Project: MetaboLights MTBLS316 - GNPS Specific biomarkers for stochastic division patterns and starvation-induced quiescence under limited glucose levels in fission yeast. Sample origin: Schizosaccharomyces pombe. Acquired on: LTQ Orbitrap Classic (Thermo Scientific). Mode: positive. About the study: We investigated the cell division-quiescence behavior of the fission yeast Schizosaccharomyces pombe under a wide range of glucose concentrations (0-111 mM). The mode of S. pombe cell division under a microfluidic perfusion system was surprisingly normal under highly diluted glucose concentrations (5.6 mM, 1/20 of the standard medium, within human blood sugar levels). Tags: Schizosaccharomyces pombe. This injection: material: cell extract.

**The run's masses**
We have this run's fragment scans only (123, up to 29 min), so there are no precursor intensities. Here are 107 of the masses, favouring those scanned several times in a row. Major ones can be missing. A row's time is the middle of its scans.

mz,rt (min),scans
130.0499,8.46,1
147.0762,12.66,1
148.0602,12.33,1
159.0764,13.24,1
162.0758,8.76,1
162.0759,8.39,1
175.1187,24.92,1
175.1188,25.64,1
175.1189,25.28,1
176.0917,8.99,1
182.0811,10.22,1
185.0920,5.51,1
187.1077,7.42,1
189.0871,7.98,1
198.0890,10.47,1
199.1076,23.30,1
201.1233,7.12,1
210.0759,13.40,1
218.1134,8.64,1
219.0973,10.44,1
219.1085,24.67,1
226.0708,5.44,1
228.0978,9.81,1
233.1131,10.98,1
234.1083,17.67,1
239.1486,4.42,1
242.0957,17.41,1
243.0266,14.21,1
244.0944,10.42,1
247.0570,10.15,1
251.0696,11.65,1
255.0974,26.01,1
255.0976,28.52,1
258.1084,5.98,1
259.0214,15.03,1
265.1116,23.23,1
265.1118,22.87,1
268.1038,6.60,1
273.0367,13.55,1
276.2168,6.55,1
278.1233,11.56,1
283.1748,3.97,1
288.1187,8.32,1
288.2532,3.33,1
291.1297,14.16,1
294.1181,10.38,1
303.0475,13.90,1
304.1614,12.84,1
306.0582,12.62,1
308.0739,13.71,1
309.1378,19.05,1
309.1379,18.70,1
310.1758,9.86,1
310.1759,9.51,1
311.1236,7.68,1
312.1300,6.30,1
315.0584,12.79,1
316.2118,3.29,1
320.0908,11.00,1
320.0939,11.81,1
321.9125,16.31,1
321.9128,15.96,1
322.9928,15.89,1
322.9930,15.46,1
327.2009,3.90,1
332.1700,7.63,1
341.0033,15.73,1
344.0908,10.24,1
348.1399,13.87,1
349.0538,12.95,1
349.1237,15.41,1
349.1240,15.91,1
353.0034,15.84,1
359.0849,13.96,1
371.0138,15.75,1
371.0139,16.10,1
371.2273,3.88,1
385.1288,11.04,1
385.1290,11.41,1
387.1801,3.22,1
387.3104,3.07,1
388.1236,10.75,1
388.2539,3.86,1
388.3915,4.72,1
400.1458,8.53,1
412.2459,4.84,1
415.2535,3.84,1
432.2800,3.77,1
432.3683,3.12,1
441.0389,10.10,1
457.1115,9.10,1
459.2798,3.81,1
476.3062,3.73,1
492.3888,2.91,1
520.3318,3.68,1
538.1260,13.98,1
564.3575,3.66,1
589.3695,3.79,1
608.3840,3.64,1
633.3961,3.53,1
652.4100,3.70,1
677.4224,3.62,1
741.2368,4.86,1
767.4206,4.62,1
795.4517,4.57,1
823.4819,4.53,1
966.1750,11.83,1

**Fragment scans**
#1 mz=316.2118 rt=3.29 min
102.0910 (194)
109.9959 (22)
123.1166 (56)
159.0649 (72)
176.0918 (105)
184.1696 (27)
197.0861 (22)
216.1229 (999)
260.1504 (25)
[M+H]+ of C16H29NO5; best candidate, uncertain: COC(=O)CCC(=O)OCCN1C(C)(C)CC(O)CC1(C)C. (p = 0.64).
Ranked candidates for C16H29NO5 [M+H]+:
COC(=O)CCC(=O)OCCN1C(C)(C)CC(O)CC1(C)C 0.64
C=C(CC(=O)OC)OOCCN1C(C)(C)CC(O)CC1(C)C 0.06
COC(=O)CCC(=O)OCCN1C(C)(C)CCC(O)C1(C)C 0.03
not listed 0.27
Peak formulas, by exact mass:
102.0910 = C5H12NO+
123.1166 = C9H15+ (C7H15NO5 lost)
159.0649 = C7H11O4+ (C9H19NO lost)
176.0918 = C7H14NO4+ (C9H16O lost)
216.1229 = C10H18NO4+ (C6H12O lost)

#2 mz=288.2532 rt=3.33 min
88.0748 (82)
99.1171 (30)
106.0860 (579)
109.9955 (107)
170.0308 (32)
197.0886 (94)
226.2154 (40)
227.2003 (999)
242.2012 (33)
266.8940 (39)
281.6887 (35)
[M+H]+ of C16H33NO3; probably Lauryl diethanolamide, CCCCCCCCCCCC(=O)N(CCO)CCO or a near isomer. (p = 0.83). Class: Fatty Acyls.
Peak formulas, by exact mass:
88.0748 = C4H10NO+
106.0860 = C4H12NO2+ (C12H22O lost)
227.2003 = C14H27O2+ (C2H7NO lost)

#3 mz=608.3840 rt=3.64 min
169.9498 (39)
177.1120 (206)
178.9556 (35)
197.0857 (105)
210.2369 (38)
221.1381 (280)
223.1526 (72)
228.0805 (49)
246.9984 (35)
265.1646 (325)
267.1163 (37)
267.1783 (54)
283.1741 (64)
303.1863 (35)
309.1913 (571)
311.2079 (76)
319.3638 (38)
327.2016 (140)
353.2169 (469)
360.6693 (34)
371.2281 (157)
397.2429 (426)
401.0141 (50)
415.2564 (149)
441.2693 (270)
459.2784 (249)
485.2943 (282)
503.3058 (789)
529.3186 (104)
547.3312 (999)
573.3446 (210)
[M+NH4]+ of C26H54O14; best candidate, uncertain: HO-PEG13-OH, OCCOCCOCCOCCOCCOCCOCCOCCOCCOCCOCCOCCOCCO. (p = 0.67).
Ranked candidates for C26H54O14 [M+NH4]+:
HO-PEG13-OH, OCCOCCOCCOCCOCCOCCOCCOCCOCCOCCOCCOCCOCCO 0.67
not listed 0.33
Peak formulas, by exact mass:
177.1120 = C8H17O4+
221.1381 = C10H21O5+
223.1526 = C10H23O5+
228.0805 = C17H10N+
265.1646 = C12H25O6+
267.1783 = C12H27O6+
283.1741 = C12H27O7+
309.1913 = C14H29O7+
327.2016 = C14H31O8+
371.2281 = C16H35O9+
459.2784 = C20H43O11+ (C6H15NO3 lost)
503.3058 = C22H47O12+ (C4H11NO2 lost)
529.3186 = C24H49O12+
547.3312 = C24H51O13+ (C2H7NO lost)
573.3446 = C26H53O13+ (H2O + NH3 lost)

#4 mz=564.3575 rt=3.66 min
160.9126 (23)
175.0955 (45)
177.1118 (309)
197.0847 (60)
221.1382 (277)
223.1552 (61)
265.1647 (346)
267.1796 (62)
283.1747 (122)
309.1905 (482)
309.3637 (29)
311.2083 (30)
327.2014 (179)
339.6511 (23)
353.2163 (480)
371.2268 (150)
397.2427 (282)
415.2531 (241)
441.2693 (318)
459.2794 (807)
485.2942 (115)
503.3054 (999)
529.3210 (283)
[M+NH4]+ of C24H50O13; best candidate, uncertain: dodecaethylene glycol, OCCOCCOCCOCCOCCOCCOCCOCCOCCOCCOCCOCCO. (p = 0.67). Class: Organooxygen compounds.
Ranked candidates for C24H50O13 [M+NH4]+:
dodecaethylene glycol, OCCOCCOCCOCCOCCOCCOCCOCCOCCOCCOCCOCCO 0.67
not listed 0.33
Peak formulas, by exact mass:
175.0955 = C8H15O4+
177.1118 = C8H17O4+
221.1382 = C10H21O5+
265.1647 = C12H25O6+
267.1796 = C12H27O6+
283.1747 = C12H27O7+
309.1905 = C14H29O7+
327.2014 = C14H31O8+
371.2268 = C16H35O9+ (C8H19NO4 lost)
415.2531 = C18H39O10+ (C6H15NO3 lost)
459.2794 = C20H43O11+ (C4H11NO2 lost)
485.2942 = C22H45O11+
503.3054 = C22H47O12+ (C2H7NO lost)
529.3210 = C24H49O12+ (H2O + NH3 lost)

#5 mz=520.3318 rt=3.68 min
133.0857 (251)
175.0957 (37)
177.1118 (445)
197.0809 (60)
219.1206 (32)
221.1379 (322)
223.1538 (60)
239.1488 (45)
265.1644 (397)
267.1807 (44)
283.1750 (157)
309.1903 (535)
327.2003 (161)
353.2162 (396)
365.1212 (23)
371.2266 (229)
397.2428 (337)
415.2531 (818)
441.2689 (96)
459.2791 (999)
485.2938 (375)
[M+NH4]+ of C22H46O12; best candidate, uncertain: undecaethylene glycol, OCCOCCOCCOCCOCCOCCOCCOCCOCCOCCOCCO. (p = 0.65). Class: Organooxygen compounds.
Ranked candidates for C22H46O12 [M+NH4]+:
undecaethylene glycol, OCCOCCOCCOCCOCCOCCOCCOCCOCCOCCOCCO 0.65
not listed 0.35
Peak formulas, by exact mass:
133.0857 = C6H13O3+
177.1118 = C8H17O4+
221.1379 = C10H21O5+
223.1538 = C10H23O5+
239.1488 = C10H23O6+
265.1644 = C12H25O6+
267.1807 = C12H27O6+
283.1750 = C12H27O7+
327.2003 = C14H31O8+ (C8H19NO4 lost)
371.2266 = C16H35O9+ (C6H15NO3 lost)
415.2531 = C18H39O10+ (C4H11NO2 lost)
441.2689 = C20H41O10+
459.2791 = C20H43O11+ (C2H7NO lost)
485.2938 = C22H45O11+ (H2O + NH3 lost)

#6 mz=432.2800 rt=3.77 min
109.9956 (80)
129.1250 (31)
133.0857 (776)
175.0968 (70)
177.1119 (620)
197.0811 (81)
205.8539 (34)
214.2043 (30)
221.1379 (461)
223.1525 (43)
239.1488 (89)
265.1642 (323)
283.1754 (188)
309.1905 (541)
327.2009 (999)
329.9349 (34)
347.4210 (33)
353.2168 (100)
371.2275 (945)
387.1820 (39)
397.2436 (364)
[M+NH4]+ of C18H38O10; best candidate, uncertain: Nonaethylene glycol, OCCOCCOCCOCCOCCOCCOCCOCCOCCO. (p = 0.61).
Ranked candidates for C18H38O10 [M+NH4]+:
Nonaethylene glycol, OCCOCCOCCOCCOCCOCCOCCOCCOCCO 0.61
CC(O)OCCOCCOCCOCCOCCOCCOCCOCCO (in silico) 0.04
not listed 0.35
Peak formulas, by exact mass:
133.0857 = C6H13O3+
175.0968 = C8H15O4+
177.1119 = C8H17O4+
221.1379 = C10H21O5+
223.1525 = C10H23O5+
239.1488 = C10H23O6+ (C8H19NO4 lost)
283.1754 = C12H27O7+ (C6H15NO3 lost)
327.2009 = C14H31O8+ (C4H11NO2 lost)
353.2168 = C16H33O8+
371.2275 = C16H35O9+ (C2H7NO lost)
397.2436 = C18H37O9+ (H2O + NH3 lost)

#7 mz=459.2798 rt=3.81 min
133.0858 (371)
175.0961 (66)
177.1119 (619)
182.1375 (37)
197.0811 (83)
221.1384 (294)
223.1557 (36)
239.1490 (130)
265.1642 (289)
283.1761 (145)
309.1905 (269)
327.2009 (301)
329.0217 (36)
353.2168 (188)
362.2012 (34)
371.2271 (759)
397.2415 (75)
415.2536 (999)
Level 3: C20H42O11 | [M+H]+ | decaethylene glycol or isomer | OCCOCCOCCOCCOCCOCCOCCOCCOCCOCCO.
Peak formulas, by exact mass:
133.0858 = C6H13O3+
175.0961 = C8H15O4+
177.1119 = C8H17O4+
221.1384 = C10H21O5+
239.1490 = C10H23O6+
265.1642 = C12H25O6+ (C8H18O5 lost)
309.1905 = C14H29O7+ (C6H14O4 lost)
327.2009 = C14H31O8+ (C6H12O3 lost)
353.2168 = C16H33O8+ (C4H10O3 lost)
371.2271 = C16H35O9+ (C4H8O2 lost)
397.2415 = C18H37O9+ (C2H6O2 lost)
415.2536 = C18H39O10+ (C2H4O lost)

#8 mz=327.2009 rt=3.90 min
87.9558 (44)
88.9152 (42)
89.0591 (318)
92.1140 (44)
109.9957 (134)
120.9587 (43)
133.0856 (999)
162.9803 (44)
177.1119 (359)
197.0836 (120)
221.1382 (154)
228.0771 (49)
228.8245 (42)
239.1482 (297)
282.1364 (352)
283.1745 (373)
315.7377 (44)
[M+H]+ of C14H30O8: heptaethylene glycol, OCCOCCOCCOCCOCCOCCOCCO. (p = 0.92).
Ranked candidates for C14H30O8 [M+H]+:
heptaethylene glycol, OCCOCCOCCOCCOCCOCCOCCO 0.92
not listed 0.08
Peak formulas, by exact mass:
89.0591 = C4H9O2+ (*CCOCCO)
133.0856 = C6H13O3+ (*CCOCCOCCO)
177.1119 = C8H17O4+ (*CCOCCOCCOCCO)
221.1382 = C10H21O5+ (*CCOCCOCCOCCOCCO)
239.1482 = C10H23O6+ (*OCCOCCOCCOCCOCCO)
283.1745 = C12H27O7+ (C2H4O lost)

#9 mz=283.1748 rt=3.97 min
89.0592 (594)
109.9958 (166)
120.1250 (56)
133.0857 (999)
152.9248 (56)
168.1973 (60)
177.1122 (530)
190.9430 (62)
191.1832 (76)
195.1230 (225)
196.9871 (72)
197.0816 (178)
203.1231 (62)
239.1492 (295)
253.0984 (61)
Formula C12H26O7, ion [M+H]+. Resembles Hexaethylene glycol (OCCOCCOCCOCCOCCOCCO) but not peak for peak; possibly an isomer.
Peak formulas, by exact mass:
89.0592 = C4H9O2+ (C8H18O5 lost)
133.0857 = C6H13O3+ (C6H14O4 lost)
177.1122 = C8H17O4+ (C4H10O3 lost)
195.1230 = C8H19O5+ (C4H8O2 lost)
239.1492 = C10H23O6+ (C2H4O lost)

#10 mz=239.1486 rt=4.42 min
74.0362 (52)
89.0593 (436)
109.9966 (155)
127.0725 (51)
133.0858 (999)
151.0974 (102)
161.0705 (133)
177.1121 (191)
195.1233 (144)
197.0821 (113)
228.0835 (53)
Likely pentaethylene glycol, OCCOCCOCCOCCOCCO (C10H22O6, [M+H]+). (p = 0.86).
Ranked candidates for C10H22O6 [M+H]+:
pentaethylene glycol, OCCOCCOCCOCCOCCO 0.86
not listed 0.14
Peak formulas, by exact mass:
89.0593 = C4H9O2+ (*CCOCCO)
133.0858 = C6H13O3+ (*CCOCCOCCO)
177.1121 = C8H17O4+ (*CCOCCOCCOCCO)
195.1233 = C8H19O5+ (C2H4O lost)

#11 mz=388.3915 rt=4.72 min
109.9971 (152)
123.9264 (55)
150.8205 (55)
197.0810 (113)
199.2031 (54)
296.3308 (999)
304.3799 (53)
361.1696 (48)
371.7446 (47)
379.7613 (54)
[M]+ of C27H50N; probably N-Benzyldimethylstearyl ammonium, CCCCCCCCCCCCCCCCCC[N+](C)(C)Cc1ccccc1 or a near isomer. (p = 0.78). Class: Benzene and substituted derivatives. A better scan would help confirm this.
Ranked candidates for C27H50N [M]+:
N-Benzyldimethylstearyl ammonium, CCCCCCCCCCCCCCCCCC[N+](C)(C)Cc1ccccc1 0.29
not listed 0.71
Peak formulas, by exact mass:
296.3308 = C20H42N+ (C7H8 lost)

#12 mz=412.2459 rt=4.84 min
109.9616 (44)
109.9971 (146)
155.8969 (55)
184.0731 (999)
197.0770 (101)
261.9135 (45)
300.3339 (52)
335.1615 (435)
A weak lead: LPC 10:0, C18H38NO7P, [M+H]+. (p = 0.62).
Peak formulas, by exact mass:
184.0731 = C5H15NO4P+
335.1615 = C15H28O6P+

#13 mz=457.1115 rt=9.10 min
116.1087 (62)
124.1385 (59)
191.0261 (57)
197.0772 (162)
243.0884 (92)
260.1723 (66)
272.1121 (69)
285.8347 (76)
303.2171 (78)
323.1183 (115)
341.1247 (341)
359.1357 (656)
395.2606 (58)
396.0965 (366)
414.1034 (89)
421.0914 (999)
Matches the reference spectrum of flavin mononucleotide. Formula C17H21N4O9P, ion [M+H]+, structure Cc1cc2nc3c(=O)[nH]c(=O)nc-3n(CC(O)C(O)C(O)COP(=O)(O)O)c2cc1C. Belongs to Nucleosides, nucleotides, and analogues / Flavin nucleotides.
Peak formulas, by exact mass:
243.0884 = C10H16N2O3P+
341.1247 = C15H22N2O5P+ (C2N2O4 lost)
359.1357 = C17H19N4O5+ (H3PO4 lost)
396.0965 = C16H19N3O7P+ (CH3NO2 lost)
421.0914 = C17H18N4O7P+ (2 H2O lost)

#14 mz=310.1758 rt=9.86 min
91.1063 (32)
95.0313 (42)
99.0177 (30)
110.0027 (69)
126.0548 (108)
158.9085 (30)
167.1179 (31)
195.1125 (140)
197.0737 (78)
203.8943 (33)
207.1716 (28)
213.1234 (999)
Tentatively Pro-Pro-Pro, O=C(O)C1CCCN1C(=O)C1CCCN1C(=O)C1CCCN1 or a related isomer (C15H23N3O4, [M+H]+). (p = 0.62).
Peak formulas, by exact mass:
126.0548 = C6H8NO2+ (C9H16N2O2 lost)
195.1125 = C10H15N2O2+ (C5H9NO2 lost)
213.1234 = C10H17N2O3+ (C5H7NO lost)

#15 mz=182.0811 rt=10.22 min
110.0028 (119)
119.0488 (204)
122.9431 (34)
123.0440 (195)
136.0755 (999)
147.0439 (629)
[M+H]+ of C9H11NO3: Tyrosine, NC(Cc1ccc(O)cc1)C(=O)O. (p = 0.93). Class: Carboxylic acids and derivatives.
Ranked candidates for C9H11NO3 [M+H]+:
Tyrosine, NC(Cc1ccc(O)cc1)C(=O)O 0.93
not listed 0.07
Peak formulas, by exact mass:
119.0488 = C8H7O+ (CH5NO2 lost)
123.0440 = C7H7O2+ (C2H5NO lost)
136.0755 = C8H10NO+ tyrosine immonium
147.0439 = C9H7O2+ (H2O + NH3 lost)

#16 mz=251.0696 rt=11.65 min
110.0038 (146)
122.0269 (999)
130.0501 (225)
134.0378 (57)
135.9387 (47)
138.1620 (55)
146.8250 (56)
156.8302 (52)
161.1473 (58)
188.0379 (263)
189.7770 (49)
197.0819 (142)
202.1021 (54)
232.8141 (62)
[M+H]+ of C8H14N2O5S; probably gamma-Glutamylcysteine, NC(CCC(=O)NC(CS)C(=O)O)C(=O)O or a near isomer. (p = 0.83). Class: Carboxylic acids and derivatives.
Ranked candidates for C8H14N2O5S [M+H]+:
gamma-Glutamylcysteine, NC(CCC(=O)NC(CS)C(=O)O)C(=O)O 0.33
glutamylcysteine, NC(CCC(=O)O)C(=O)NC(CS)C(=O)O 0.04
not listed 0.63
Peak formulas, by exact mass:
122.0269 = C3H8NO2S+ (C5H7NO3 lost)
130.0501 = C5H8NO3+ (C3H7NO2S lost)
188.0379 = C7H10NO3S+ (CH5NO2 lost)

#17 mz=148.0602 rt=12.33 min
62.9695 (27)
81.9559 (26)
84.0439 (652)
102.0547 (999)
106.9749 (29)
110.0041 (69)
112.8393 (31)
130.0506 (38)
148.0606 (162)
Likely glutamic acid, NC(CCC(=O)O)C(=O)O (C5H9NO4, [M+H]+). (p = 0.90).
Ranked candidates for C5H9NO4 [M+H]+:
glutamic acid, NC(CCC(=O)O)C(=O)O 0.90
not listed 0.10
Peak formulas, by exact mass:
84.0439 = C4H6NO+ (CH2O2 + H2O lost)
102.0547 = C4H8NO2+ (CH2O2 lost)
148.0606 = C5H10NO4+ precursor

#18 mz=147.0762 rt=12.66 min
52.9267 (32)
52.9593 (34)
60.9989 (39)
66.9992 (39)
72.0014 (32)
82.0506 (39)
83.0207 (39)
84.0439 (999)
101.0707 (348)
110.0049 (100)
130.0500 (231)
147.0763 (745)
Likely Glutamine, NC(=O)CCC(N)C(=O)O (C5H10N2O3, [M+H]+). (p = 0.87). Class: Carboxylic acids and derivatives.
Ranked candidates for C5H10N2O3 [M+H]+:
Glutamine, NC(=O)CCC(N)C(=O)O 0.87
not listed 0.13
Peak formulas, by exact mass:
84.0439 = C4H6NO+ (CH5NO2 lost)
101.0707 = C4H9N2O+ (CH2O2 lost)
130.0500 = C5H8NO3+ (NH3 lost)
147.0763 = C5H11N2O3+ precursor

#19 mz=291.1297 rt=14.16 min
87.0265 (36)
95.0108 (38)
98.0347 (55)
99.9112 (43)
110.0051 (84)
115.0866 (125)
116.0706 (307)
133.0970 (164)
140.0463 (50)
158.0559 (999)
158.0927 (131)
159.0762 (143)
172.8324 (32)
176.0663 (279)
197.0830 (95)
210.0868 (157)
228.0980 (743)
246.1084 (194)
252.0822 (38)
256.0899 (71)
Likely Argininosuccinic acid, N=C(NCCCC(N)C(=O)O)NC(CC(=O)O)C(=O)O (C10H18N4O6, [M+H]+). (p = 0.72). Class: Carboxylic acids and derivatives.
Ranked candidates for C10H18N4O6 [M+H]+:
Argininosuccinic acid, N=C(NCCCC(N)C(=O)O)NC(CC(=O)O)C(=O)O 0.72
not listed 0.28
Peak formulas, by exact mass:
98.0347 = C3H4N3O+ (C7H15NO5 lost)
115.0866 = C5H11N2O+ (C5H8N2O5 lost)
116.0706 = C5H10NO2+ (*CCCC(N)C(=O)O)
133.0970 = C5H13N2O2+ (*NCCCC(N)C(=O)O)
158.0559 = C5H8N3O3+ (C5H11NO3 lost)
158.0927 = C6H12N3O2+ (*C(=N)NCCCC(N)C(=O)O)
159.0762 = C6H11N2O3+ (C4H8N2O3 lost)
176.0663 = C5H10N3O4+ (*NC(=N)NC(CC(=O)O)C(=O)O)
210.0868 = C9H12N3O3+
228.0980 = C9H14N3O4+ (CH5NO2 lost)
246.1084 = C9H16N3O5+ (CH3NO lost)

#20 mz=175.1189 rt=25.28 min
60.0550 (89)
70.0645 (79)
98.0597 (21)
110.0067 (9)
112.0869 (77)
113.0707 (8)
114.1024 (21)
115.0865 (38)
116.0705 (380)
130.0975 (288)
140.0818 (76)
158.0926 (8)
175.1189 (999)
Formula C6H14N4O2, ion [M+H]+. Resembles Arginine (N=C(N)NCCCC(N)C(=O)O) but not peak for peak; possibly an isomer. (Carboxylic acids and derivatives).
Peak formulas, by exact mass:
70.0645 = C4H8N+ (C2H7N3O2 lost)
98.0597 = C5H8NO+ (CH7N3O lost)
112.0869 = C5H10N3+ (CH5NO2 lost)
113.0707 = C5H9N2O+ (CH6N2O lost)
114.1024 = C5H12N3+ (CH3NO2 lost)
115.0865 = C5H11N2O+ (CH4N2O lost)
116.0705 = C5H10NO2+ (CH5N3 lost)
130.0975 = C5H12N3O+ (CH3NO lost)
158.0926 = C6H12N3O2+ (NH3 lost)
175.1189 = C6H15N4O2+ precursor

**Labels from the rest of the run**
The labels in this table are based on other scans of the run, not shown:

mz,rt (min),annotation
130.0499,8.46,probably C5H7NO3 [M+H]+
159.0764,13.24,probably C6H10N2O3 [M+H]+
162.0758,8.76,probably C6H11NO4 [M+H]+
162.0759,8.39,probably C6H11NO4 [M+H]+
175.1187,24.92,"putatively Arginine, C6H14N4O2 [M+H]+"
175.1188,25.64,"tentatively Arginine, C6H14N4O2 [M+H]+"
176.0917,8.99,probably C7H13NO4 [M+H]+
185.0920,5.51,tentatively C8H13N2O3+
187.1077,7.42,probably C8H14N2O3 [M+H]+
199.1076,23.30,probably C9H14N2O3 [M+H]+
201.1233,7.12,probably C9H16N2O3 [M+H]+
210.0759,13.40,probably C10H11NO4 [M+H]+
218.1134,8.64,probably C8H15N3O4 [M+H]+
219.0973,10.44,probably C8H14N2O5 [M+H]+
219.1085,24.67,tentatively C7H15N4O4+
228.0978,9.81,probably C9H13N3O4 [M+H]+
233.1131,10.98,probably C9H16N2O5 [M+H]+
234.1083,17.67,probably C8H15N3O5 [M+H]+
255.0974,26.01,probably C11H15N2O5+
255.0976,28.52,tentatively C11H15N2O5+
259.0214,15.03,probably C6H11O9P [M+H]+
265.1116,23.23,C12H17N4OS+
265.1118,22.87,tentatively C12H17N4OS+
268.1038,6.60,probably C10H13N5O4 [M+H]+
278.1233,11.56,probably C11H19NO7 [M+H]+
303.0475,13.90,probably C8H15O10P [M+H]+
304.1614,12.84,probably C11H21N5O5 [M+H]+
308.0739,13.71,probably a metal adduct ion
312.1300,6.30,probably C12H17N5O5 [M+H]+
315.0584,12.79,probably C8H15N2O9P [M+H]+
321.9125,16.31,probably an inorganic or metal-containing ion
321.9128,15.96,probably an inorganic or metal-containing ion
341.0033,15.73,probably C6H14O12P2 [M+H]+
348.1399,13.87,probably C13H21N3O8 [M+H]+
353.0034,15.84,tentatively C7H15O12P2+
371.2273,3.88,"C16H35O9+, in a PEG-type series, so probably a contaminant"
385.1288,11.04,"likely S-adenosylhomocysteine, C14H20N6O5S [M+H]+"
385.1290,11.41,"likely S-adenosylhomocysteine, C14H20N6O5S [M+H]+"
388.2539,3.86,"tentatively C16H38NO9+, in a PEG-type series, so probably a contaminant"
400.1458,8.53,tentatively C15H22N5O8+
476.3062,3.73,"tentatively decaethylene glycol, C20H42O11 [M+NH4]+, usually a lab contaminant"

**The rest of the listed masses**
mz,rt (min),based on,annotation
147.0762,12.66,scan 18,"likely Glutamine, C5H10N2O3 [M+H]+"
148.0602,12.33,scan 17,"likely glutamic acid, C5H9NO4 [M+H]+"
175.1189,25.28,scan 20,"tentatively Arginine or an isomer, C6H14N4O2 [M+H]+"
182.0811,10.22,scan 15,"Tyrosine, C9H11NO3 [M+H]+"
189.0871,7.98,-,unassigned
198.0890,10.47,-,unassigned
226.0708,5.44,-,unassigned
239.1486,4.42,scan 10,"likely pentaethylene glycol, C10H22O6 [M+H]+, usually a lab contaminant"
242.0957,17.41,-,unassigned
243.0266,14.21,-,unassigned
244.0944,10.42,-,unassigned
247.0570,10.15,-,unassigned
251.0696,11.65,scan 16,"likely gamma-Glutamylcysteine or an isomer, C8H14N2O5S [M+H]+"
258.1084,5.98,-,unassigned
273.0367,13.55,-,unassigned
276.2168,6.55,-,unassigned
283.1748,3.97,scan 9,"tentatively Hexaethylene glycol or an isomer, C12H26O7 [M+H]+, usually a lab contaminant"
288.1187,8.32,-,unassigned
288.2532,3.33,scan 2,"likely Lauryl diethanolamide or an isomer, C16H33NO3 [M+H]+, usually a lab contaminant"
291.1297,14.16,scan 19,"likely Argininosuccinic acid, C10H18N4O6 [M+H]+"
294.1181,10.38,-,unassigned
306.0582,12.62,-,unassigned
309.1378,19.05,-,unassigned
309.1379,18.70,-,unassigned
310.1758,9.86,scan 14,"tentatively Pro-Pro-Pro or an isomer, C15H23N3O4 [M+H]+"
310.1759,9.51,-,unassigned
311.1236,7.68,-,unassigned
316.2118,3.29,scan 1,"tentatively COC(=O)CCC(=O)OCCN1C(C)(C)CC(O)CC1(C)C, C16H29NO5 [M+H]+, usually a lab contaminant"
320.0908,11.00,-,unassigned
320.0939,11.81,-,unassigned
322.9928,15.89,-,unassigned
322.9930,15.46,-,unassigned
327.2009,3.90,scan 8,"heptaethylene glycol, C14H30O8 [M+H]+, usually a lab contaminant"
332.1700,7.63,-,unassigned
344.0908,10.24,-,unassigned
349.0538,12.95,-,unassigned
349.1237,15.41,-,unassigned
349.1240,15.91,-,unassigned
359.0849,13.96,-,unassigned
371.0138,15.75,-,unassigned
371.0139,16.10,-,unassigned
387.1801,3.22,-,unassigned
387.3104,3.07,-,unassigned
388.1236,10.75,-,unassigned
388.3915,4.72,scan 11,"likely N-Benzyldimethylstearyl ammonium or an isomer, C27H50N [M]+, usually a lab contaminant"
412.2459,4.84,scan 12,"tentatively LPC 10:0, C18H38NO7P [M+H]+"
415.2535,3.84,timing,"probably [M+H]+ of the molecule that gives 432.2800 (tentatively Nonaethylene glycol), usually a lab contaminant"
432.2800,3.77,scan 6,"tentatively Nonaethylene glycol, C18H38O10 [M+NH4]+, usually a lab contaminant"
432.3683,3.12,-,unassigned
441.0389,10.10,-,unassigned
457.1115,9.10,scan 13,"putatively flavin mononucleotide, C17H21N4O9P [M+H]+"
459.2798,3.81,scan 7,"tentatively decaethylene glycol or an isomer, C20H42O11 [M+H]+, usually a lab contaminant"
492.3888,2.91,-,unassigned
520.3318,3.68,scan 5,"tentatively undecaethylene glycol, C22H46O12 [M+NH4]+, usually a lab contaminant"
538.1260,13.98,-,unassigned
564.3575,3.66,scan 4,"tentatively dodecaethylene glycol, C24H50O13 [M+NH4]+, usually a lab contaminant"
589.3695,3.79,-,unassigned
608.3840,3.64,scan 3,"tentatively HO-PEG13-OH, C26H54O14 [M+NH4]+, usually a lab contaminant"
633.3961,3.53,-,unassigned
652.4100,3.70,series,"probably a PEG-type polymer or detergent, in a series 44.026 Da apart in neutral mass"
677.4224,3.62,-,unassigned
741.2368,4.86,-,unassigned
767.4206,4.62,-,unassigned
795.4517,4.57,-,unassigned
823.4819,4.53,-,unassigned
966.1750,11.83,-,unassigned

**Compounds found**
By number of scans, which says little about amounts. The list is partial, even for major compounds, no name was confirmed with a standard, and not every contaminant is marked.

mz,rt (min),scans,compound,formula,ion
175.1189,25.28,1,tentatively Arginine or an isomer,C6H14N4O2,[M+H]+
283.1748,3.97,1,"tentatively Hexaethylene glycol or an isomer, usually a lab contaminant",C12H26O7,[M+H]+
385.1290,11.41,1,likely S-adenosylhomocysteine,C14H20N6O5S,[M+H]+
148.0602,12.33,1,likely glutamic acid,C5H9NO4,[M+H]+
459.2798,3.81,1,"tentatively decaethylene glycol or an isomer, usually a lab contaminant",C20H42O11,[M+H]+
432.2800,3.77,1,"tentatively Nonaethylene glycol, usually a lab contaminant",C18H38O10,[M+NH4]+
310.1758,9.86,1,tentatively Pro-Pro-Pro or an isomer,C15H23N3O4,[M+H]+
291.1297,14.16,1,likely Argininosuccinic acid,C10H18N4O6,[M+H]+
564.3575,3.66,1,"tentatively dodecaethylene glycol, usually a lab contaminant",C24H50O13,[M+NH4]+
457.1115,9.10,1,putatively flavin mononucleotide,C17H21N4O9P,[M+H]+
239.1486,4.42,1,"likely pentaethylene glycol, usually a lab contaminant",C10H22O6,[M+H]+
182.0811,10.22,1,Tyrosine,C9H11NO3,[M+H]+
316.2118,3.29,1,"tentatively COC(=O)CCC(=O)OCCN1C(C)(C)CC(O)CC1(C)C, usually a lab contaminant",C16H29NO5,[M+H]+
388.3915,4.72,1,"likely N-Benzyldimethylstearyl ammonium or an isomer, usually a lab contaminant",C27H50N,[M]+
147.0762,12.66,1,likely Glutamine,C5H10N2O3,[M+H]+
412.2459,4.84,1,tentatively LPC 10:0,C18H38NO7P,[M+H]+
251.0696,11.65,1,likely gamma-Glutamylcysteine or an isomer,C8H14N2O5S,[M+H]+
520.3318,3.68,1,"tentatively undecaethylene glycol, usually a lab contaminant",C22H46O12,[M+NH4]+
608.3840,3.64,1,"tentatively HO-PEG13-OH, usually a lab contaminant",C26H54O14,[M+NH4]+
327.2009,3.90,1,"heptaethylene glycol, usually a lab contaminant",C14H30O8,[M+H]+
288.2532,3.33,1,"likely Lauryl diethanolamide or an isomer, usually a lab contaminant",C16H33NO3,[M+H]+